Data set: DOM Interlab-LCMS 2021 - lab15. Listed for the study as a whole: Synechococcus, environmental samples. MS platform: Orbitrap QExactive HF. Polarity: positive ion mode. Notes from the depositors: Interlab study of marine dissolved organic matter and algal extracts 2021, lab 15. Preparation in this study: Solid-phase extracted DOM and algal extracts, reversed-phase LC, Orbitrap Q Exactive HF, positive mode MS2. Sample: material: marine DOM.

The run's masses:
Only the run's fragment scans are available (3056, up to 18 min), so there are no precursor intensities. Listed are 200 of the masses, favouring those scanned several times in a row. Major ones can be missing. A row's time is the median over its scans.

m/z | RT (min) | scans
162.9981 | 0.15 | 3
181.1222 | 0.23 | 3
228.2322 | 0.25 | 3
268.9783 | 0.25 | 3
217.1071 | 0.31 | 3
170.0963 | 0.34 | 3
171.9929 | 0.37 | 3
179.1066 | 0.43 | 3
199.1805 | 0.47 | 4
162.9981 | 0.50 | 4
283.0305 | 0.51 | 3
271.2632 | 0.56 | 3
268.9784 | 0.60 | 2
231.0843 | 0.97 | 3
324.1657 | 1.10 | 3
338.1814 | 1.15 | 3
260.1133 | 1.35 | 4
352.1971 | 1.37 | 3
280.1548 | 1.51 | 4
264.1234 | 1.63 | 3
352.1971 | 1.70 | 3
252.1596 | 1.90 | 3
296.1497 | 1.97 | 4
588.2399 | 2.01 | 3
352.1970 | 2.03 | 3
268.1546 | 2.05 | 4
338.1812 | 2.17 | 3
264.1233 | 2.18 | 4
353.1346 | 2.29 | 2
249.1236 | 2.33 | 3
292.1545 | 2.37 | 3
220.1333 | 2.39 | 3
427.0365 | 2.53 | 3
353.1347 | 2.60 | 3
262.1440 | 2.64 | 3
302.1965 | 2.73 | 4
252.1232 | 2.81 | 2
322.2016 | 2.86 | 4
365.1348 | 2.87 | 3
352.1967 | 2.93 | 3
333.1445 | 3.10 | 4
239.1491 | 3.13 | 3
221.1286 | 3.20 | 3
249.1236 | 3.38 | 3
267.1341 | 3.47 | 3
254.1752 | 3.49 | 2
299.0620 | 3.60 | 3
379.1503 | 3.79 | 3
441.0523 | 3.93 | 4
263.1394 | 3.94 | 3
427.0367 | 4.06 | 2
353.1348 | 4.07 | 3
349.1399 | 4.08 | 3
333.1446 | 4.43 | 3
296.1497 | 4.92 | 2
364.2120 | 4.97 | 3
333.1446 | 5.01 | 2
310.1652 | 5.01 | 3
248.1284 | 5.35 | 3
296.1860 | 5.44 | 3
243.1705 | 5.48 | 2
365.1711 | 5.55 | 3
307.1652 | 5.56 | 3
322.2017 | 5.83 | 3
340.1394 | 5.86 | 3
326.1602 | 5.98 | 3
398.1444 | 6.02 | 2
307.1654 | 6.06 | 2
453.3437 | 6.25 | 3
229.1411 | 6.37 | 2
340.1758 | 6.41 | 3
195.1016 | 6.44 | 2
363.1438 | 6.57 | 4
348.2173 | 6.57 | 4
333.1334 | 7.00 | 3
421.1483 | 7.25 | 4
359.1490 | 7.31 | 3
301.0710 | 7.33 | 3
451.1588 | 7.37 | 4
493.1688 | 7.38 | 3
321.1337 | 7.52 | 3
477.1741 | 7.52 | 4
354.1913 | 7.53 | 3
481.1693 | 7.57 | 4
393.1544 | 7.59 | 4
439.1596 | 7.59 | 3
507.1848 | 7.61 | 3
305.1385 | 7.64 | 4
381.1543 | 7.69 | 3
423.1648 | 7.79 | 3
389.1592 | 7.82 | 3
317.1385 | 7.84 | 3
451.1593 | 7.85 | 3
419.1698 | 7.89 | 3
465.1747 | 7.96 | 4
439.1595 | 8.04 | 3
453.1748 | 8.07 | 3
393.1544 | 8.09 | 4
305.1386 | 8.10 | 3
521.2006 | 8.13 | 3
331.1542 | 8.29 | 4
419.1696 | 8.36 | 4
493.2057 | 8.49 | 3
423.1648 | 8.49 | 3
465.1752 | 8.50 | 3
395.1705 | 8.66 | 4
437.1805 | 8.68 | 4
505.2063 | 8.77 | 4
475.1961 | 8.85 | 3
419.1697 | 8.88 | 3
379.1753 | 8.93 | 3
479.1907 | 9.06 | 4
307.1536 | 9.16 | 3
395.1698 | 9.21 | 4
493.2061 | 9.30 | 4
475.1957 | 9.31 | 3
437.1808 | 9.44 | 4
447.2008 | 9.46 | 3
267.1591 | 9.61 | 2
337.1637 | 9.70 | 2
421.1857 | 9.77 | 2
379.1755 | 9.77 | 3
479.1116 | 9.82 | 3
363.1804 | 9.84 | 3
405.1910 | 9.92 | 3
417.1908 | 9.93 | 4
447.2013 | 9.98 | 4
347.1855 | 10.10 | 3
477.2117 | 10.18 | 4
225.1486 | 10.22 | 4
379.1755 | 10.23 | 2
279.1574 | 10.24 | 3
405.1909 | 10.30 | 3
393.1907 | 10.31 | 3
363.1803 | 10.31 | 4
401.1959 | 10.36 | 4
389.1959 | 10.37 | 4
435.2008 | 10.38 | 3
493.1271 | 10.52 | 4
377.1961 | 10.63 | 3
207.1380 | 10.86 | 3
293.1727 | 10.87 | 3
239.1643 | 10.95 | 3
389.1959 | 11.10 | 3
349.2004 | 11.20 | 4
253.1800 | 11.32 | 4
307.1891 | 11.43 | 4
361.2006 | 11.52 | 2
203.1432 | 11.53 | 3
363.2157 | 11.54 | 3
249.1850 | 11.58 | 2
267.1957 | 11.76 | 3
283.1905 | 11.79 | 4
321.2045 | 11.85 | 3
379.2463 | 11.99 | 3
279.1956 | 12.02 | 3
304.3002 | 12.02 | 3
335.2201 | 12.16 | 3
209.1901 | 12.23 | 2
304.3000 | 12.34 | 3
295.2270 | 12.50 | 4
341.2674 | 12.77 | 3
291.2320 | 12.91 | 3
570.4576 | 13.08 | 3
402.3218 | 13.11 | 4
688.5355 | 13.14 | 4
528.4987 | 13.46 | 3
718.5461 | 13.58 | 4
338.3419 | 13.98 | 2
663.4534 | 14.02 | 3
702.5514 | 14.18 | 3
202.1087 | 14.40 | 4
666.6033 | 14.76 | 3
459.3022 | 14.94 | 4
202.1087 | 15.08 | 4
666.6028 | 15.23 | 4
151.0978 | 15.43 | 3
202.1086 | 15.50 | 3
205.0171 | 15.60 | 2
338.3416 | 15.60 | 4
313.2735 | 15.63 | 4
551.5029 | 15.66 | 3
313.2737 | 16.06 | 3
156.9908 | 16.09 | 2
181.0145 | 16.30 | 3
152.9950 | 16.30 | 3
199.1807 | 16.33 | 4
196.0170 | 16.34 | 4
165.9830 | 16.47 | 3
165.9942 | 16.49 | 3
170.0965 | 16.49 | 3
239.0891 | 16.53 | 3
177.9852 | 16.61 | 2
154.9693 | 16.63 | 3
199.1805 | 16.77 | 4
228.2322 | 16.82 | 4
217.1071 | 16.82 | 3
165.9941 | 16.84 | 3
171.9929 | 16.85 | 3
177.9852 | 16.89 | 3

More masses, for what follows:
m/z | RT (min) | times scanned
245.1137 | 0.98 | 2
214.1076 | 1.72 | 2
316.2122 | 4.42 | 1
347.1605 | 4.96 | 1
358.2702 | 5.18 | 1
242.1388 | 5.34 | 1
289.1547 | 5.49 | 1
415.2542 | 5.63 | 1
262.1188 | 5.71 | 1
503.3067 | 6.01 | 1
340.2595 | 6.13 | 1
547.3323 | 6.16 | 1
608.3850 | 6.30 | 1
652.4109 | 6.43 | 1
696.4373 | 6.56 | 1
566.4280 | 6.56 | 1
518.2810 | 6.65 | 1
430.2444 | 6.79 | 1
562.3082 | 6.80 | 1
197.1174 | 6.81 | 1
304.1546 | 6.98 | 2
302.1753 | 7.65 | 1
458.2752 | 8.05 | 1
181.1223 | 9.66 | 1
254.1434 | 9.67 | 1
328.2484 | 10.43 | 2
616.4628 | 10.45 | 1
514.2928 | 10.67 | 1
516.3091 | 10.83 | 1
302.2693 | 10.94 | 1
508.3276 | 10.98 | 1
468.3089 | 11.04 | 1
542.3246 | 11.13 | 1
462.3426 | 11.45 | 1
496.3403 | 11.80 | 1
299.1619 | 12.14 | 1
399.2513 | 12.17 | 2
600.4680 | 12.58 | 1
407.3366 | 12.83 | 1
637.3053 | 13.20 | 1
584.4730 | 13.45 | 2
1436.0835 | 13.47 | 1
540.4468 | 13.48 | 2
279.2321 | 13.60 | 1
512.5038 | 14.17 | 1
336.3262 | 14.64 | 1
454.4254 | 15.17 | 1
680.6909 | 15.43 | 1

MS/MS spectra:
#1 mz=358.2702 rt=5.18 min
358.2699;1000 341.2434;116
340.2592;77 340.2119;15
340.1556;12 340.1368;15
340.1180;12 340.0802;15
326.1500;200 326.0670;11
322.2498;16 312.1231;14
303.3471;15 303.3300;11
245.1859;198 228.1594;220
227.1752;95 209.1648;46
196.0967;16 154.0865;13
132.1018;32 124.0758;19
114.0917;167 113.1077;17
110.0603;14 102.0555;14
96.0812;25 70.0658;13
[M+H]+ of C18H35N3O4; best candidate, uncertain: 6-[6-(6-aminohexanoylamino)hexanoylamino]hexanoic acid, NCCCCCC(=O)NCCCCCC(=O)NCCCCCC(=O)O. Estimated probability 0.67.
Peak assignments: 70.0658: C4H8N+; 96.0812: C6H10N+; 102.0555: C4H8NO2+; 110.0603: C6H8NO+; 113.1077: C6H13N2+; 114.0917: C6H12NO+; 124.0758: C7H10NO+; 132.1018: C6H14NO2+; 154.0865: C8H12NO2+; 196.0967: C10H14NO3+; 209.1648: C12H21N2O+ (loss of C6H15NO3); 227.1752: C12H23N2O2+ (loss of C6H13NO2); 228.1594: C12H22NO3+ (loss of C6H14N2O); 245.1859: C12H25N2O3+ (loss of C6H11NO); 322.2498: C18H32N3O2+ (loss of 2 H2O); 341.2434: C18H33N2O4+ (loss of NH3); 358.2699: C18H36N3O4+ (precursor)
Ranked candidates for C18H35N3O4 [M+H]+: 6-[6-(6-aminohexanoylamino)hexanoylamino]hexanoic acid, NCCCCCC(=O)NCCCCCC(=O)NCCCCCC(=O)O, p=0.67; none of these, p=0.33

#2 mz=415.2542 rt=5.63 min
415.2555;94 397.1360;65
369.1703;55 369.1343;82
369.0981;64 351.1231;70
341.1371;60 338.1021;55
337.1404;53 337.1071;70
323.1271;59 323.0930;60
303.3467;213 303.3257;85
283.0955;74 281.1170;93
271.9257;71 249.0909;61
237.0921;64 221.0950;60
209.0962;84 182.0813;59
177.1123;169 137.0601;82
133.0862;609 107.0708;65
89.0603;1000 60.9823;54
[M+H]+ of C18H38O10, probably Nonaethylene glycol, OCCOCCOCCOCCOCCOCCOCCOCCOCCO. Estimated probability 0.83.
Peak assignments: 89.0603: C4H9O2+ (*CCOCCO); 107.0708: C4H11O3+ (*OCCOCCO); 133.0862: C6H13O3+ (*CCOCCOCCO); 137.0601: C8H9O2+; 177.1123: C8H17O4+ (*CCOCCOCCOCCO); 209.0962: C15H13O+; 415.2555: C18H39O10+ (precursor)
Ranked candidates for C18H38O10 [M+H]+: Nonaethylene glycol, OCCOCCOCCOCCOCCOCCOCCOCCOCCO, p=0.83; COCOCOCCCOCOCCCOCOCCCOCCOCCO, p=0.03; none of these, p=0.14

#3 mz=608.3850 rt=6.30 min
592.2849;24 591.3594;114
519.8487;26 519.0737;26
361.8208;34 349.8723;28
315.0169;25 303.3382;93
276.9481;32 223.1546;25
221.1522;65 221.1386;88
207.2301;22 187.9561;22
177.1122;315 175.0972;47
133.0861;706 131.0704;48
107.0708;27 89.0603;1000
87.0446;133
Level 3: C26H54O14 | [M+NH4]+ | HO-PEG13-OH or isomer | C(COCCOCCOCCOCCOCCOCCOCCOCCOCCOCCO)OCCOCCO.
Peak assignments: 87.0446: C4H7O2+; 89.0603: C4H9O2+; 133.0861: C6H13O3+; 177.1122: C8H17O4+; 221.1386: C10H21O5+; 223.1546: C10H23O5+

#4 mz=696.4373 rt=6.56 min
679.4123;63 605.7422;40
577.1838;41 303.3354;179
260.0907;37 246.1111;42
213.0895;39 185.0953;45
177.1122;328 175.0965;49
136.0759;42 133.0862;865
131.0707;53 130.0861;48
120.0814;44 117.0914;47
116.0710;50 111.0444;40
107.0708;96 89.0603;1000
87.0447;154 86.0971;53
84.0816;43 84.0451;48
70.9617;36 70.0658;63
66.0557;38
[M+NH4]+ of C30H62O16, probably HO-PEG15-OH, OCCOCCOCCOCCOCCOCCOCCOCCOCCOCCOCCOCCOCCOCCOCCO. Estimated probability 0.86.
Peak assignments: 87.0447: C4H7O2+; 89.0603: C4H9O2+ (*CCOCCO); 107.0708: C4H11O3+ (*OCCOCCO); 111.0444: C6H7O2+; 117.0914: C6H13O2+; 131.0707: C6H11O3+; 133.0862: C6H13O3+ (*CCOCCOCCO); 175.0965: C8H15O4+; 177.1122: C8H17O4+ (*CCOCCOCCOCCO); 679.4123: C30H63O16+ (loss of NH3)
Ranked candidates for C30H62O16 [M+NH4]+: HO-PEG15-OH, OCCOCCOCCOCCOCCOCCOCCOCCOCCOCCOCCOCCOCCOCCOCCO, p=0.86; none of these, p=0.14

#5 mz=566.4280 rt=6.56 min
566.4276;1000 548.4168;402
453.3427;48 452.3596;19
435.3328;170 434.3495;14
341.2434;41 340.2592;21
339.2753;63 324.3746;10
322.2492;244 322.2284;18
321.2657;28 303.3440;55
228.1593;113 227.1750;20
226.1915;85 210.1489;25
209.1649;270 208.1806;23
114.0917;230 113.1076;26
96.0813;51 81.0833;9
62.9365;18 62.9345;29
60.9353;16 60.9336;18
[M+H]+ of C30H55N5O5; best candidate, uncertain: O=C1CCCCCNC(=O)CCCCCNC(=O)CCCCCNC(=O)CCCCCNC(=O)CCCCCN1. Estimated probability 0.58.
Peak assignments: 96.0813: C6H10N+; 113.1076: C6H13N2+; 114.0917: C6H12NO+; 208.1806: C12H22N3+; 209.1649: C12H21N2O+; 210.1489: C12H20NO2+; 226.1915: C12H24N3O+; 228.1593: C12H22NO3+; 322.2492: C18H32N3O2+; 339.2753: C18H35N4O2+; 435.3328: C24H43N4O3+ (loss of C6H13NO2); 452.3596: C24H46N5O3+ (loss of C6H10O2); 548.4168: C30H54N5O4+ (loss of H2O); 566.4276: C30H56N5O5+ (precursor)
Ranked candidates for C30H55N5O5 [M+H]+: O=C1CCCCCNC(=O)CCCCCNC(=O)CCCCCNC(=O)CCCCCNC(=O)CCCCCN1, p=0.58; none of these, p=0.42

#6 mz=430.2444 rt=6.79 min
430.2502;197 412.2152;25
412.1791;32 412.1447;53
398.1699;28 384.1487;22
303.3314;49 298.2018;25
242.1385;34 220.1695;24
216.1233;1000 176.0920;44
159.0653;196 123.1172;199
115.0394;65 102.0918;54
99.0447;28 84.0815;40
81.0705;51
[M+H]+ of C21H35NO8, probably COC(=O)CCC(=O)OCCN1C(C)(C)CC(OC(=O)CCC(=O)OC)CC1(C)C. Estimated probability 0.75.
Peak assignments: 81.0705: C6H9+; 84.0815: C5H10N+ tetrahydropyridinium (piperidine type); 102.0918: C5H12NO+; 115.0394: C5H7O3+ (*C(=O)CCC(=O)OC); 123.1172: C9H15+; 159.0653: C7H11O4+ (*CCOC(=O)CCC(=O)OC); 176.0920: C7H14NO4+; 216.1233: C10H18NO4+; 430.2502: C21H36NO8+ (precursor)
Ranked candidates for C21H35NO8 [M+H]+: COC(=O)CCC(=O)OCCN1C(C)(C)CC(OC(=O)CCC(=O)OC)CC1(C)C, p=0.75; none of these, p=0.25

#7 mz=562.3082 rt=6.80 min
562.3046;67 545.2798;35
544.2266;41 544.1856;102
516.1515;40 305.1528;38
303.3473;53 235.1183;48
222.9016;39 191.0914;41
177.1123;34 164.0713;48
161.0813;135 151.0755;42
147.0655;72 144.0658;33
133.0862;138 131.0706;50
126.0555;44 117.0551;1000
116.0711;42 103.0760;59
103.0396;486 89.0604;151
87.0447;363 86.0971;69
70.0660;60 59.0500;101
[M+NH4]+ of C23H44O14; best candidate, uncertain: COC(=O)COCCOCCOCCOCCOCCOCCOCCOCCOCCOCC(=O)O. Estimated probability 0.59.
Peak assignments: 59.0500: C3H7O+; 87.0447: C4H7O2+; 89.0604: C4H9O2+; 103.0396: C4H7O3+; 103.0760: C5H11O2+; 117.0551: C5H9O3+; 131.0706: C6H11O3+; 133.0862: C6H13O3+; 147.0655: C6H11O4+; 151.0755: C9H11O2+; 161.0813: C7H13O4+; 164.0713: C9H10NO2+; 191.0914: C8H15O5+; 235.1183: C10H19O6+; 562.3046: C23H48NO14+ (precursor)
Ranked candidates for C23H44O14 [M+NH4]+: COC(=O)COCCOCCOCCOCCOCCOCCOCCOCCOCCOCC(=O)O, p=0.59; none of these, p=0.41

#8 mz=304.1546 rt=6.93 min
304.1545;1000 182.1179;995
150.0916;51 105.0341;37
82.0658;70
Level 2: Cocaine | C17H21NO4 | [M+H]+ | COC(=O)C1C(OC(=O)c2ccccc2)CC2CCC1N2C A positional isomer or stereoisomer could give the same spectrum. Belongs to Benzenoids / Benzene and substituted derivatives.
Peak assignments: 82.0658: C5H8N+; 105.0341: C7H5O+ benzoyl; 150.0916: C9H12NO+ (loss of C8H10O3); 182.1179: C10H16NO2+ (*C1CC2CCC(C1C(=O)OC)N2C); 304.1545: C17H22NO4+ (precursor)

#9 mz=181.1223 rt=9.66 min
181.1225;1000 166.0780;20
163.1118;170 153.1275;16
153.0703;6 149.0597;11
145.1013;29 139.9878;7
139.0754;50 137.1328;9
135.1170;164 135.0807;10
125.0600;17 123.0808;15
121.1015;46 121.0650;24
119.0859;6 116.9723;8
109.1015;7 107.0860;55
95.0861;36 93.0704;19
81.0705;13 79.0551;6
Dihydroactinidiolide, C11H16O2, [M+H]+, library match (level 2). SMILES CC1(C)CCCC2(C)OC(=O)C=C12.
Peak assignments: 81.0705: C6H9+ (loss of C5H8O2); 93.0704: C7H9+ (loss of C4H8O2); 95.0861: C7H11+ (loss of C4H6O2); 107.0860: C8H11+ (loss of C3H6O2); 109.1015: C8H13+ (loss of C3H4O2); 119.0859: C9H11+ (loss of C2H6O2); 121.1015: C9H13+ (loss of C2H4O2); 123.0808: C8H11O+ (loss of C3H6O); 125.0600: C7H9O2+ (loss of C4H8); 135.1170: C10H15+ (loss of CH2O2); 137.1328: C10H17+ (loss of CO2); 139.0754: C8H11O2+ (loss of C3H6); 145.1013: C11H13+ (loss of 2 H2O); 153.1275: C10H17O+ (loss of CO); 163.1118: C11H15O+ (loss of H2O); 181.1225: C11H17O2+ (precursor)

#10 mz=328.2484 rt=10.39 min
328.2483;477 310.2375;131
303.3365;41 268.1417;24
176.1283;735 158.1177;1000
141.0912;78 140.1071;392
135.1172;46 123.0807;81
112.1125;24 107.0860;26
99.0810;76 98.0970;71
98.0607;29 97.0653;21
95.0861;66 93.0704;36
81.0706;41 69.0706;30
C18H33NO4, [M+H]+: CC(C)CC1NC(=O)CCCCCCCC(C)OC(=O)CC1O or an isomer (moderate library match).
Peak assignments: 107.0860: C8H11+; 112.1125: C7H14N+; 123.0807: C8H11O+; 135.1172: C10H15+ (loss of C8H19NO4); 140.1071: C8H14NO+ (loss of C10H20O3); 158.1177: C8H16NO2+ (loss of C10H18O2); 176.1283: C8H18NO3+ (loss of C10H16O); 310.2375: C18H32NO3+ (loss of H2O); 328.2483: C18H34NO4+ (precursor)

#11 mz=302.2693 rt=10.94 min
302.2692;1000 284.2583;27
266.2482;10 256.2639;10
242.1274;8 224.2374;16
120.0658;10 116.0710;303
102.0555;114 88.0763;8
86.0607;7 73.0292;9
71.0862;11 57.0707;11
Likely CCCCCCCCCCCCCNC(C(=O)O)C(C)O or a close isomer (C17H35NO3, [M+H]+). Estimated probability 0.73.
Peak assignments: 102.0555: C4H8NO2+; 116.0710: C5H10NO2+ (loss of C12H26O); 224.2374: C15H30N+ (loss of C2H6O3); 284.2583: C17H34NO2+ (loss of H2O); 302.2692: C17H36NO3+ (precursor)

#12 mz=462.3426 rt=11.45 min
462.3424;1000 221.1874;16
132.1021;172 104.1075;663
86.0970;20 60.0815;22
Tentatively LDGCC 14:0, CCCCCCCCCCCCCC(=O)OCC(O)COC(OCC[N+](C)(C)C)C(=O)[O-] or a related isomer (C24H47NO7, [M+H]+). Estimated probability 0.63.
Peak assignments: 104.1075: C5H14NO+; 132.1021: C6H14NO2+; 462.3424: C24H48NO7+ (precursor)

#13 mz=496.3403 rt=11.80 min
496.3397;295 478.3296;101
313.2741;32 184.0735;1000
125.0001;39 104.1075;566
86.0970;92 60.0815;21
LPC 16:0, C24H50NO7P, [M+H]+; lysophosphatidylcholine by its class-specific fragments. Branching and the place of the chain on the backbone are not determined.
Peak assignments: 86.0970: C5H12N+; 104.1075: C5H14NO+; 184.0735: C5H15NO4P+; 478.3296: C24H49NO6P+ (loss of H2O); 496.3397: C24H51NO7P+ (precursor)

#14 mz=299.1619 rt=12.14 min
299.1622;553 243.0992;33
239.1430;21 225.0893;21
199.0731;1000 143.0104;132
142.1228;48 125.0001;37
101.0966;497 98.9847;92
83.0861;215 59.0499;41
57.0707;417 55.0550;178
[M+H]+, C12H27O6P, CCCCOCCOP(=O)(O)OCCOCCCC, Bis(2-butoxyethyl) hydrogen phosphate [level 2] Isomers are not excluded.
Peak assignments: 55.0550: C4H7+; 57.0707: C4H9+ (*CCCC); 59.0499: C3H7O+; 83.0861: C6H11+; 98.9847: H4O4P+; 101.0966: C6H13O+ (*CCOCCCC); 143.0104: C2H8O5P+ (loss of C10H20O); 199.0731: C6H16O5P+ (*OP(=O)(O)OCCOCCCC); 243.0992: C8H20O6P+ (*OCCOP(=O)(O)OCCOCCCC); 299.1622: C12H28O6P+ (precursor)

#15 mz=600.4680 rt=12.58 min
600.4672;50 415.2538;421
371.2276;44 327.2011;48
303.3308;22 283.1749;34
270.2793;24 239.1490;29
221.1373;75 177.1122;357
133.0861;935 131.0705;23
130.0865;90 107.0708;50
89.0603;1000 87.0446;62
Likely Polidocanol, CCCCCCCCCCCCOCCOCCOCCOCCOCCOCCOCCOCCOCCO or a close isomer (C30H62O10, [M+NH4]+). Estimated probability 0.72. Likely class: Organooxygen compounds.
Peak assignments: 87.0446: C4H7O2+; 89.0603: C4H9O2+; 107.0708: C4H11O3+; 133.0861: C6H13O3+; 177.1122: C8H17O4+; 371.2276: C16H35O9+; 415.2538: C18H39O10+ (loss of C12H27N); 600.4672: C30H66NO10+ (precursor)

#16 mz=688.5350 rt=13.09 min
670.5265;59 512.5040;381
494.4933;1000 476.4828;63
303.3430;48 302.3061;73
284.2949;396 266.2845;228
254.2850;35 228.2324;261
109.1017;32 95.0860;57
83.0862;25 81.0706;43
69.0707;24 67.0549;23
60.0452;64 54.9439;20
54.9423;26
Likely alpha-glucuronyl ceramide, CCCCCCCCCCCCCCCC(O)C(COC1OC(C(=O)O)C(O)C(O)C1O)NC(=O)CCCCCCCCCCCCC or a close isomer (C38H73NO9, [M+H]+). Estimated probability 0.75.
Peak assignments: 60.0452: C2H6NO+; 81.0706: C6H9+; 95.0860: C7H11+; 228.2324: C14H30NO+; 266.2845: C18H36N+; 284.2949: C18H38NO+; 302.3061: C18H40NO2+; 476.4828: C32H62NO+; 494.4933: C32H64NO2+ (loss of C6H10O7); 512.5040: C32H66NO3+ (loss of C6H8O6); 670.5265: C38H72NO8+ (loss of H2O)

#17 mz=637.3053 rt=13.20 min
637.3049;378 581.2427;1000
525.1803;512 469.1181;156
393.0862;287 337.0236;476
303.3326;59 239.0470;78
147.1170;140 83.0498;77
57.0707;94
[M+H]+ of C33H50O8P2; best candidate, uncertain: CC(C)(C)c1ccc(OP2(=O)OCC3(CO2)COP(=O)(Oc2ccc(C(C)(C)C)cc2C(C)(C)C)OC3)c(C(C)(C)C)c1. Estimated probability 0.65.
Peak assignments: 57.0707: C4H9+; 83.0498: C5H7O+; 147.1170: C11H15+; 239.0470: C11H12O4P+; 337.0236: C11H15O8P2+; 393.0862: C15H23O8P2+; 469.1181: C21H27O8P2+ (loss of C12H24); 525.1803: C25H35O8P2+ (loss of C8H16); 581.2427: C29H43O8P2+ (loss of C4H8); 637.3049: C33H51O8P2+ (precursor)
Ranked candidates for C33H50O8P2 [M+H]+: CC(C)(C)c1ccc(OP2(=O)OCC3(CO2)COP(=O)(Oc2ccc(C(C)(C)C)cc2C(C)(C)C)OC3)c(C(C)(C)C)c1, p=0.65; none of these, p=0.35

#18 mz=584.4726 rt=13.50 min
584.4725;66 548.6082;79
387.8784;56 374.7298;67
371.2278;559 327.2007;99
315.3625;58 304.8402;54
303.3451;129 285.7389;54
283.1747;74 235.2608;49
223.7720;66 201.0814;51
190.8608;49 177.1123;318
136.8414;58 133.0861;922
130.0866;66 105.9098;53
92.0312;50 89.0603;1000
Tentatively CCCCCCCCCCCCCCOCCOCCOCCOCCOCCOCCOCCOCCO or a related isomer (C30H62O9, [M+NH4]+). This scan alone may not settle the call. Estimated probability 0.66.
Peak assignments: 89.0603: C4H9O2+; 133.0861: C6H13O3+; 177.1123: C8H17O4+; 371.2278: C16H35O9+; 584.4725: C30H66NO9+ (precursor)

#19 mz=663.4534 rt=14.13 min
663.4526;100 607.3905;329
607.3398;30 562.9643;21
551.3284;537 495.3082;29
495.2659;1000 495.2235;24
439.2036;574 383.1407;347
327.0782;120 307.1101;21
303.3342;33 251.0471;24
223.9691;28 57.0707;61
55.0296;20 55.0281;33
Tentative: Tris(2,4-di-tert-butylphenyl)phosphate (C42H63O4P, [M+H]+), CC(C)(C)c1ccc(OP(=O)(Oc2ccc(C(C)(C)C)cc2C(C)(C)C)Oc2ccc(C(C)(C)C)cc2C(C)(C)C)c(C(C)(C)C)c1, or a close isomer. Compound class: Organic acids and derivatives > Organic phosphoric acids and derivatives.
Peak assignments: 383.1407: C22H24O4P+; 439.2036: C26H32O4P+; 495.2659: C30H40O4P+ (loss of C12H24); 551.3284: C34H48O4P+ (loss of C8H16); 663.4526: C42H64O4P+ (precursor)

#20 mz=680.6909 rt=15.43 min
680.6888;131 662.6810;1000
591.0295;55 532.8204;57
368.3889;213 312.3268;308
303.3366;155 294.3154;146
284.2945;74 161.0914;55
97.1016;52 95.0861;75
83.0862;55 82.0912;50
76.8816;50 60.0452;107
Likely the lipid Cer 44:0;O2 (C44H89NO3, [M+H]+). Estimated probability 0.72.
Peak assignments: 60.0452: C2H6NO+; 83.0862: C6H11+; 95.0861: C7H11+; 97.1016: C7H13+; 294.3154: C20H40N+; 312.3268: C20H42NO+; 368.3889: C24H50NO+; 662.6810: C44H88NO2+ (loss of H2O); 680.6888: C44H90NO3+ (precursor)

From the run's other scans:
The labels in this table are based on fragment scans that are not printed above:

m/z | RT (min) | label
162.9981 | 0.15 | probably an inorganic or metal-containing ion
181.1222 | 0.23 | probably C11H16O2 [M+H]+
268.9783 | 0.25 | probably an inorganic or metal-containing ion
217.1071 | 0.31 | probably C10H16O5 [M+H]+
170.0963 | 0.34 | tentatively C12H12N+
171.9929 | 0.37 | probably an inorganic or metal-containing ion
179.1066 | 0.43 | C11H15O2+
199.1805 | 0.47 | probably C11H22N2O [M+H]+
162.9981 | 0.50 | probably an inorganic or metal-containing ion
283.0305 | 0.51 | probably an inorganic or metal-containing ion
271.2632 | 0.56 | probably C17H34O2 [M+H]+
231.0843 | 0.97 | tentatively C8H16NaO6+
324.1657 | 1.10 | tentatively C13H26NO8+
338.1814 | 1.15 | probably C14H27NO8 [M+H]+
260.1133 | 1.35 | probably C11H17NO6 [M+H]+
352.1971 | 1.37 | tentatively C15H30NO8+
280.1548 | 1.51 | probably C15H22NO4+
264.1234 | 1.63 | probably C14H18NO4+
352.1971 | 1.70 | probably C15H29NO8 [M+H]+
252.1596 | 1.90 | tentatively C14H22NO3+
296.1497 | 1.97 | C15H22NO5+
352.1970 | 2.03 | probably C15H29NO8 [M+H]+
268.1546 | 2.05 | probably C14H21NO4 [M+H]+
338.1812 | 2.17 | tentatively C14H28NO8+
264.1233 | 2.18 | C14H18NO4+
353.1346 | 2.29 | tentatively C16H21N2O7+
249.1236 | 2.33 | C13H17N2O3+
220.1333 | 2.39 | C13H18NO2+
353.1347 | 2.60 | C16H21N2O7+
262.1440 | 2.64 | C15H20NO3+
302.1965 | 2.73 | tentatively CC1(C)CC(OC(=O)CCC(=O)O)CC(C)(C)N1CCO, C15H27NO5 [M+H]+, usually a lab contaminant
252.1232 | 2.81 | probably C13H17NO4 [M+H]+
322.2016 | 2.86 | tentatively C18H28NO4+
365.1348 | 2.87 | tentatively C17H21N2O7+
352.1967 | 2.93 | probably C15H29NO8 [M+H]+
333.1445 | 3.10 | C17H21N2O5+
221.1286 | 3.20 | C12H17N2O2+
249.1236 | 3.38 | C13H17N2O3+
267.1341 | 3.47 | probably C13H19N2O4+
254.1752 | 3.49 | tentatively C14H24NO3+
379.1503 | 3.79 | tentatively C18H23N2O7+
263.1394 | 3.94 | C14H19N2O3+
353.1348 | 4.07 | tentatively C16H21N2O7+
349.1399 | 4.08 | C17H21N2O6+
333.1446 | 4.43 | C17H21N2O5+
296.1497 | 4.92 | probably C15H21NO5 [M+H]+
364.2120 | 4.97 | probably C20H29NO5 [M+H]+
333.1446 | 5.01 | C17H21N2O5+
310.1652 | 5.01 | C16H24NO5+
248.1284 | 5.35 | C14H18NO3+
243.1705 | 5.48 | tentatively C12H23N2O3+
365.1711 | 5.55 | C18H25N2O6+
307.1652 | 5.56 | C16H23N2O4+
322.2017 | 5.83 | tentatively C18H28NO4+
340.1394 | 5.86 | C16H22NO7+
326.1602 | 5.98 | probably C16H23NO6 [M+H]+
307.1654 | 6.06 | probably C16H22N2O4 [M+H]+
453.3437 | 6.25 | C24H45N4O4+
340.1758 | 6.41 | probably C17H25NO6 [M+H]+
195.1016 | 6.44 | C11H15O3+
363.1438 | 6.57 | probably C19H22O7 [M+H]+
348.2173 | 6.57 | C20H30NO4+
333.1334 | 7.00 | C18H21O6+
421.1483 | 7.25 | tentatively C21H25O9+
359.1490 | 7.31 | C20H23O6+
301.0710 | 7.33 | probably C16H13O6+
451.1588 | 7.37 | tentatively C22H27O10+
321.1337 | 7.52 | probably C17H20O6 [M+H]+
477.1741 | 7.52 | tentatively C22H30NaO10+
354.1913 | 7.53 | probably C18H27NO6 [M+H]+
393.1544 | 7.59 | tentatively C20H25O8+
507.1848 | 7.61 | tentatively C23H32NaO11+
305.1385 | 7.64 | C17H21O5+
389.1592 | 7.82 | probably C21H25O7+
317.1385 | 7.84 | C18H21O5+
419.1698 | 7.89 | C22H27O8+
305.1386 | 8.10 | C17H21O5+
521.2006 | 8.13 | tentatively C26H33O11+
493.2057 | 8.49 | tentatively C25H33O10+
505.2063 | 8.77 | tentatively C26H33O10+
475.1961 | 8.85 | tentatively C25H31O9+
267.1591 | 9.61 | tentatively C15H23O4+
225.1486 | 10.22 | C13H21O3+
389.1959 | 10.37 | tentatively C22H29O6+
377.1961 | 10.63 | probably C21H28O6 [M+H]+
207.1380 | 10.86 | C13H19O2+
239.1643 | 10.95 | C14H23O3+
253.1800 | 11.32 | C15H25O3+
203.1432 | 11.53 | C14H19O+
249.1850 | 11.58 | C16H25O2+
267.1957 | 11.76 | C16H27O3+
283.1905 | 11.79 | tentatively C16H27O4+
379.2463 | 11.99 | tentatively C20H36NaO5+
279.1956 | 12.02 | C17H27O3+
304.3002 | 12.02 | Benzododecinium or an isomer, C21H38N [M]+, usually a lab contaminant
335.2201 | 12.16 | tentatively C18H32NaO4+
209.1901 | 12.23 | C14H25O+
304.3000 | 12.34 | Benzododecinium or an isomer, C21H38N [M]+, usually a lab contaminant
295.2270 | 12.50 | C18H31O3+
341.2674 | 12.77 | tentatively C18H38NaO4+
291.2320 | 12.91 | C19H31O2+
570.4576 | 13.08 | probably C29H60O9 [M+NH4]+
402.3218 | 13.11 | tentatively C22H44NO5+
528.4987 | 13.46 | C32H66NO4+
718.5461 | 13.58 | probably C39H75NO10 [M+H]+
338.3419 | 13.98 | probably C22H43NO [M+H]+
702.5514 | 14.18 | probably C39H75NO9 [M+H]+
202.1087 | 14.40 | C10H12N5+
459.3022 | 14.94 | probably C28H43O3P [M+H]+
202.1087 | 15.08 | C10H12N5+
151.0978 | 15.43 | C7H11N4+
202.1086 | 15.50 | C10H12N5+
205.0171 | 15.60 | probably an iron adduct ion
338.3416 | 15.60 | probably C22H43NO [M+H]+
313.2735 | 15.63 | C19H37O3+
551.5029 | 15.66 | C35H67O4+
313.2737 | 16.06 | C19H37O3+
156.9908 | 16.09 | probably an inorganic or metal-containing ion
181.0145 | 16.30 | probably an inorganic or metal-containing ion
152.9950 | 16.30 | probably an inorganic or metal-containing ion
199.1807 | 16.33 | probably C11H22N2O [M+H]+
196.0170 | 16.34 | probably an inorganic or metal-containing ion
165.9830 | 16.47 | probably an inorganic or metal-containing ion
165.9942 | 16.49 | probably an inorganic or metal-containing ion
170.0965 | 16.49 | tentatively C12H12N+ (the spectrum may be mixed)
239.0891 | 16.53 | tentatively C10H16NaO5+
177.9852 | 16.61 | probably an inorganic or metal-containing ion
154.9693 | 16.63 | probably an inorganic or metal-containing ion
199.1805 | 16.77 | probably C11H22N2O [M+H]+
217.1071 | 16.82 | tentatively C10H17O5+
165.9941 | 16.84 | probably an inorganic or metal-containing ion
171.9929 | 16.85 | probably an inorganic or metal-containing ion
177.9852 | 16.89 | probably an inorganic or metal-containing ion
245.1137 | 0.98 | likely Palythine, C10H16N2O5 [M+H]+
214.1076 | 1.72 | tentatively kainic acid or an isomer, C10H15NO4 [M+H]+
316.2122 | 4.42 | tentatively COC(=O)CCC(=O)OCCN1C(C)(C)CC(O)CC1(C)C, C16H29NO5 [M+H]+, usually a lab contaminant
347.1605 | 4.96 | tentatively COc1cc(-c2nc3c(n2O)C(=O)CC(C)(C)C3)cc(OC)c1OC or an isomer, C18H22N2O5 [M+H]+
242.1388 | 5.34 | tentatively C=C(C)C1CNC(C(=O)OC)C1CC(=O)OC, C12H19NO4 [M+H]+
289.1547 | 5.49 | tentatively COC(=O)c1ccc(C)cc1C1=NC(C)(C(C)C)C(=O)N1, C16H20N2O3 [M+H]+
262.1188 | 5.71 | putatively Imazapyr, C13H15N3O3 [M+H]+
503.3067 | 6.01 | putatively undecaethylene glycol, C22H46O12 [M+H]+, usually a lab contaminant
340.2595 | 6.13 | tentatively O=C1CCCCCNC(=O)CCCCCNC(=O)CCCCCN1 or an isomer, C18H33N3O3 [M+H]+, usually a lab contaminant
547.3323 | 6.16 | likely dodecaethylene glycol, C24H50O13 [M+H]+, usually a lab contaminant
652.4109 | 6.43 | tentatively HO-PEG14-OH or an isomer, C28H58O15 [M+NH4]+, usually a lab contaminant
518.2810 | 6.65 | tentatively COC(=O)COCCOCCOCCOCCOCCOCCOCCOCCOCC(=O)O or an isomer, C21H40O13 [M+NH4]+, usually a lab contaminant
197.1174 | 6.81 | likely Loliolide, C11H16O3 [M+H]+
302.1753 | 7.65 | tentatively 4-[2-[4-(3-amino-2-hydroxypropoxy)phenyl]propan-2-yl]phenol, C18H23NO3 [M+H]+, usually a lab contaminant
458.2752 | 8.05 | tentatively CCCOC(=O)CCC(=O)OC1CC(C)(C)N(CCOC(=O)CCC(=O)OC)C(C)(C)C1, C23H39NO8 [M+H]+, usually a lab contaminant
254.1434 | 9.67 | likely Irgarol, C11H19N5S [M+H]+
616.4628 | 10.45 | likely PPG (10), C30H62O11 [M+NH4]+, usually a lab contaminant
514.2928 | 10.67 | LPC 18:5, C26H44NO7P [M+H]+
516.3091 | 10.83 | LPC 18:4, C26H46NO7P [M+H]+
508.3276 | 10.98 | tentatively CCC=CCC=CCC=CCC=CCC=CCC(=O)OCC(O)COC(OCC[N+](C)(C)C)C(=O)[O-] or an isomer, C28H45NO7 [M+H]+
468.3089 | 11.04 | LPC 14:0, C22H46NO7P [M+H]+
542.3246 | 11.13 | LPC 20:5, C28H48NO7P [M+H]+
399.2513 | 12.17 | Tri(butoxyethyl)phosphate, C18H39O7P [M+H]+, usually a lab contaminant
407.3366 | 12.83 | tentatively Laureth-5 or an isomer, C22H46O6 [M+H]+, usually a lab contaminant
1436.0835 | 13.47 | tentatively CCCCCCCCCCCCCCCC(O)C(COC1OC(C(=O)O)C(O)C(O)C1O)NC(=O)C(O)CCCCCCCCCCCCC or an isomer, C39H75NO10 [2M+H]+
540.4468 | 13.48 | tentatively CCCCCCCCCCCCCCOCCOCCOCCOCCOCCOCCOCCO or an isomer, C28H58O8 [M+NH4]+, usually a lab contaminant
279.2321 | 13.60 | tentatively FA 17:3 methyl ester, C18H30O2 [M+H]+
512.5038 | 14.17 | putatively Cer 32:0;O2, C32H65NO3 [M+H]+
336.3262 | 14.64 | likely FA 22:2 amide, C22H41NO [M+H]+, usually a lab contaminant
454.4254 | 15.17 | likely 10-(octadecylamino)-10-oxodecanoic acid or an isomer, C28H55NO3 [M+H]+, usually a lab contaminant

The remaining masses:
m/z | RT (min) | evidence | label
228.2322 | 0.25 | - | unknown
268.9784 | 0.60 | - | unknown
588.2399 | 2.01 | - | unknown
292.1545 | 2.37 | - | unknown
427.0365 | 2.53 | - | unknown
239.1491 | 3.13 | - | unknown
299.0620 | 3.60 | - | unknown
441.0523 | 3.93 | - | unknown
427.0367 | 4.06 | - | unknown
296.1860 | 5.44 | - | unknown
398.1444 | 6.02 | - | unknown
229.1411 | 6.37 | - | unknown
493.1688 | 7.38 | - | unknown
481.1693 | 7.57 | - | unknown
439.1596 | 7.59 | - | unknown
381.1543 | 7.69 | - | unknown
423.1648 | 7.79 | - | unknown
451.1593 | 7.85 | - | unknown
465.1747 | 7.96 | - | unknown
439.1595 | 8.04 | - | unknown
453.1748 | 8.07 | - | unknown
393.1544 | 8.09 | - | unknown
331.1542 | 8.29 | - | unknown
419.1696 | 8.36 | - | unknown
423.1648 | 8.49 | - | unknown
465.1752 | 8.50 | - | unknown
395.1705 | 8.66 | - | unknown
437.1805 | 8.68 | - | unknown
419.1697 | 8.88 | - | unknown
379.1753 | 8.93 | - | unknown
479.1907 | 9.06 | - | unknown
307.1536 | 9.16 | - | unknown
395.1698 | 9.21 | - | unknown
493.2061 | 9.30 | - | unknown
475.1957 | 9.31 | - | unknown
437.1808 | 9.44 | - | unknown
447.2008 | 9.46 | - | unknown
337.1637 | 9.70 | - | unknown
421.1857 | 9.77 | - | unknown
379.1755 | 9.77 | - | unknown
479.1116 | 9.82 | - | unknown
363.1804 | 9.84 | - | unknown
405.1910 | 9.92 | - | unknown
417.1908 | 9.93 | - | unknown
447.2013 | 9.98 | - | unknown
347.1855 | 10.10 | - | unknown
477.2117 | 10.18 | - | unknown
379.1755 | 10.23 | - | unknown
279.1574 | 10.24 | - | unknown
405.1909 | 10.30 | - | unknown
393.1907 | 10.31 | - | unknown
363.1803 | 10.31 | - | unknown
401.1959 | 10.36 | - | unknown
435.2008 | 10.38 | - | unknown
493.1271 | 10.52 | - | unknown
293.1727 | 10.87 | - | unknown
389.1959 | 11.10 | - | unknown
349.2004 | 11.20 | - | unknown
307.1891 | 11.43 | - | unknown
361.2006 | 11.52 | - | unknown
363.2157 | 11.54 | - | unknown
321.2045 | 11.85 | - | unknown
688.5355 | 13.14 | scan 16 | likely alpha-glucuronyl ceramide or an isomer, C38H73NO9 [M+H]+
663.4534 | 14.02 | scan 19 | tentatively Tris(2,4-di-tert-butylphenyl)phosphate or an isomer, C42H63O4P [M+H]+, usually a lab contaminant
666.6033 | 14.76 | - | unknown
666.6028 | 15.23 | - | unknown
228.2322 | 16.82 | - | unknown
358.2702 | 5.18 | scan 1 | tentatively 6-[6-(6-aminohexanoylamino)hexanoylamino]hexanoic acid, C18H35N3O4 [M+H]+, usually a lab contaminant
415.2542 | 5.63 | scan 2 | likely Nonaethylene glycol, C18H38O10 [M+H]+, usually a lab contaminant
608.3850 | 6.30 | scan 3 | tentatively HO-PEG13-OH or an isomer, C26H54O14 [M+NH4]+, usually a lab contaminant
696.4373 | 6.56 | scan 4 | likely HO-PEG15-OH, C30H62O16 [M+NH4]+, usually a lab contaminant
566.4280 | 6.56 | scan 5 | tentatively O=C1CCCCCNC(=O)CCCCCNC(=O)CCCCCNC(=O)CCCCCNC(=O)CCCCCN1, C30H55N5O5 [M+H]+, usually a lab contaminant
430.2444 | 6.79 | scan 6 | likely COC(=O)CCC(=O)OCCN1C(C)(C)CC(OC(=O)CCC(=O)OC)CC1(C)C, C21H35NO8 [M+H]+, usually a lab contaminant
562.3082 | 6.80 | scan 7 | tentatively COC(=O)COCCOCCOCCOCCOCCOCCOCCOCCOCCOCC(=O)O, C23H44O14 [M+NH4]+, usually a lab contaminant
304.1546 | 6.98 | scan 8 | putatively Cocaine, C17H21NO4 [M+H]+
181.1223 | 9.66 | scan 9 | putatively Dihydroactinidiolide, C11H16O2 [M+H]+
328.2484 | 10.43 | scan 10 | tentatively CC(C)CC1NC(=O)CCCCCCCC(C)OC(=O)CC1O or an isomer, C18H33NO4 [M+H]+
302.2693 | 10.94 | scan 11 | likely CCCCCCCCCCCCCNC(C(=O)O)C(C)O or an isomer, C17H35NO3 [M+H]+
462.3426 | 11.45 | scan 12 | tentatively LDGCC 14:0 or an isomer, C24H47NO7 [M+H]+
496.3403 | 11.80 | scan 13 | LPC 16:0, C24H50NO7P [M+H]+
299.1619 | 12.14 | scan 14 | putatively Bis(2-butoxyethyl) hydrogen phosphate, C12H27O6P [M+H]+, usually a lab contaminant
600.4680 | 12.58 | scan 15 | likely Polidocanol or an isomer, C30H62O10 [M+NH4]+, usually a lab contaminant
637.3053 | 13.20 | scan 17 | tentatively CC(C)(C)c1ccc(OP2(=O)OCC3(CO2)COP(=O)(Oc2ccc(C(C)(C)C)cc2C(C)(C)C)OC3)c(C(C)(C)C)c1, C33H50O8P2 [M+H]+, usually a lab contaminant
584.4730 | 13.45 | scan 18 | tentatively CCCCCCCCCCCCCCOCCOCCOCCOCCOCCOCCOCCOCCO or an isomer, C30H62O9 [M+NH4]+, usually a lab contaminant
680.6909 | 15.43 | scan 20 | likely Cer 44:0;O2, C44H89NO3 [M+H]+

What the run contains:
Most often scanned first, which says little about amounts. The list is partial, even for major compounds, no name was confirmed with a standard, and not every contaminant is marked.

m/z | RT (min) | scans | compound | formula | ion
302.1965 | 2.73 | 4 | tentatively CC1(C)CC(OC(=O)CCC(=O)O)CC(C)(C)N1CCO, usually a lab contaminant | C15H27NO5 | [M+H]+
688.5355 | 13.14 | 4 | likely alpha-glucuronyl ceramide or an isomer | C38H73NO9 | [M+H]+
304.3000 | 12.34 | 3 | Benzododecinium or an isomer, usually a lab contaminant | C21H38N | [M]+
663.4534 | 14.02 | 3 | tentatively Tris(2,4-di-tert-butylphenyl)phosphate or an isomer, usually a lab contaminant | C42H63O4P | [M+H]+
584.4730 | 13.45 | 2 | tentatively CCCCCCCCCCCCCCOCCOCCOCCOCCOCCOCCOCCOCCO or an isomer, usually a lab contaminant | C30H62O9 | [M+NH4]+
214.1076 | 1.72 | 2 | tentatively kainic acid or an isomer | C10H15NO4 | [M+H]+
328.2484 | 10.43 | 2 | tentatively CC(C)CC1NC(=O)CCCCCCCC(C)OC(=O)CC1O or an isomer | C18H33NO4 | [M+H]+
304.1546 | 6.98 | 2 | putatively Cocaine | C17H21NO4 | [M+H]+
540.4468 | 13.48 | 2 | tentatively CCCCCCCCCCCCCCOCCOCCOCCOCCOCCOCCOCCO or an isomer, usually a lab contaminant | C28H58O8 | [M+NH4]+
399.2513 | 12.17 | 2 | Tri(butoxyethyl)phosphate, usually a lab contaminant | C18H39O7P | [M+H]+
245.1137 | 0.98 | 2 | likely Palythine | C10H16N2O5 | [M+H]+
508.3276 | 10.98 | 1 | tentatively CCC=CCC=CCC=CCC=CCC=CCC(=O)OCC(O)COC(OCC[N+](C)(C)C)C(=O)[O-] or an isomer | C28H45NO7 | [M+H]+
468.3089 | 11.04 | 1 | LPC 14:0 | C22H46NO7P | [M+H]+
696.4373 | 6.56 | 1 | likely HO-PEG15-OH, usually a lab contaminant | C30H62O16 | [M+NH4]+
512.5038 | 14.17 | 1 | putatively Cer 32:0;O2 | C32H65NO3 | [M+H]+
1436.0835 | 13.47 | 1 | tentatively CCCCCCCCCCCCCCCC(O)C(COC1OC(C(=O)O)C(O)C(O)C1O)NC(=O)C(O)CCCCCCCCCCCCC or an isomer | C39H75NO10 | [2M+H]+
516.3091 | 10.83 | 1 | LPC 18:4 | C26H46NO7P | [M+H]+
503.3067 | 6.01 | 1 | putatively undecaethylene glycol, usually a lab contaminant | C22H46O12 | [M+H]+
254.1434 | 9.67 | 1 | likely Irgarol | C11H19N5S | [M+H]+
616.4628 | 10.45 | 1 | likely PPG (10), usually a lab contaminant | C30H62O11 | [M+NH4]+
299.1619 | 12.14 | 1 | putatively Bis(2-butoxyethyl) hydrogen phosphate, usually a lab contaminant | C12H27O6P | [M+H]+
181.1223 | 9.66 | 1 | putatively Dihydroactinidiolide | C11H16O2 | [M+H]+
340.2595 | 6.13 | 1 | tentatively O=C1CCCCCNC(=O)CCCCCNC(=O)CCCCCN1 or an isomer, usually a lab contaminant | C18H33N3O3 | [M+H]+
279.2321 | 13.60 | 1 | tentatively FA 17:3 methyl ester | C18H30O2 | [M+H]+
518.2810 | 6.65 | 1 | tentatively COC(=O)COCCOCCOCCOCCOCCOCCOCCOCCOCC(=O)O or an isomer, usually a lab contaminant | C21H40O13 | [M+NH4]+
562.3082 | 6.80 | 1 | tentatively COC(=O)COCCOCCOCCOCCOCCOCCOCCOCCOCCOCC(=O)O, usually a lab contaminant | C23H44O14 | [M+NH4]+
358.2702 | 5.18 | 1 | tentatively 6-[6-(6-aminohexanoylamino)hexanoylamino]hexanoic acid, usually a lab contaminant | C18H35N3O4 | [M+H]+
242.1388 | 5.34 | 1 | tentatively C=C(C)C1CNC(C(=O)OC)C1CC(=O)OC | C12H19NO4 | [M+H]+
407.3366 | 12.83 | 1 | tentatively Laureth-5 or an isomer, usually a lab contaminant | C22H46O6 | [M+H]+
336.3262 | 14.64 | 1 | likely FA 22:2 amide, usually a lab contaminant | C22H41NO | [M+H]+
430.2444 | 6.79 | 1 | likely COC(=O)CCC(=O)OCCN1C(C)(C)CC(OC(=O)CCC(=O)OC)CC1(C)C, usually a lab contaminant | C21H35NO8 | [M+H]+
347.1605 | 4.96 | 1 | tentatively COc1cc(-c2nc3c(n2O)C(=O)CC(C)(C)C3)cc(OC)c1OC or an isomer | C18H22N2O5 | [M+H]+
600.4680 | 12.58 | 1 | likely Polidocanol or an isomer, usually a lab contaminant | C30H62O10 | [M+NH4]+
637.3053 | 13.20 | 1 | tentatively CC(C)(C)c1ccc(OP2(=O)OCC3(CO2)COP(=O)(Oc2ccc(C(C)(C)C)cc2C(C)(C)C)OC3)c(C(C)(C)C)c1, usually a lab contaminant | C33H50O8P2 | [M+H]+
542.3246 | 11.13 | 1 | LPC 20:5 | C28H48NO7P | [M+H]+
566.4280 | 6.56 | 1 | tentatively O=C1CCCCCNC(=O)CCCCCNC(=O)CCCCCNC(=O)CCCCCNC(=O)CCCCCN1, usually a lab contaminant | C30H55N5O5 | [M+H]+
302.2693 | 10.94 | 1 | likely CCCCCCCCCCCCCNC(C(=O)O)C(C)O or an isomer | C17H35NO3 | [M+H]+
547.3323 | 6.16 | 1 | likely dodecaethylene glycol, usually a lab contaminant | C24H50O13 | [M+H]+
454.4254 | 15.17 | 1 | likely 10-(octadecylamino)-10-oxodecanoic acid or an isomer, usually a lab contaminant | C28H55NO3 | [M+H]+
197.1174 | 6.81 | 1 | likely Loliolide | C11H16O3 | [M+H]+
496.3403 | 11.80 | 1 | LPC 16:0 | C24H50NO7P | [M+H]+
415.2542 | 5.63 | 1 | likely Nonaethylene glycol, usually a lab contaminant | C18H38O10 | [M+H]+
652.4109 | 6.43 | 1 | tentatively HO-PEG14-OH or an isomer, usually a lab contaminant | C28H58O15 | [M+NH4]+
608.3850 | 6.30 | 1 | tentatively HO-PEG13-OH or an isomer, usually a lab contaminant | C26H54O14 | [M+NH4]+
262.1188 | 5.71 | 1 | putatively Imazapyr | C13H15N3O3 | [M+H]+
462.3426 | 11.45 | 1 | tentatively LDGCC 14:0 or an isomer | C24H47NO7 | [M+H]+
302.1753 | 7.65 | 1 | tentatively 4-[2-[4-(3-amino-2-hydroxypropoxy)phenyl]propan-2-yl]phenol, usually a lab contaminant | C18H23NO3 | [M+H]+
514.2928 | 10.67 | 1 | LPC 18:5 | C26H44NO7P | [M+H]+
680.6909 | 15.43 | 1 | likely Cer 44:0;O2 | C44H89NO3 | [M+H]+
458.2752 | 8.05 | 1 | tentatively CCCOC(=O)CCC(=O)OC1CC(C)(C)N(CCOC(=O)CCC(=O)OC)C(C)(C)C1, usually a lab contaminant | C23H39NO8 | [M+H]+
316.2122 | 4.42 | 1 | tentatively COC(=O)CCC(=O)OCCN1C(C)(C)CC(O)CC1(C)C, usually a lab contaminant | C16H29NO5 | [M+H]+
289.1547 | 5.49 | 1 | tentatively COC(=O)c1ccc(C)cc1C1=NC(C)(C(C)C)C(=O)N1 | C16H20N2O3 | [M+H]+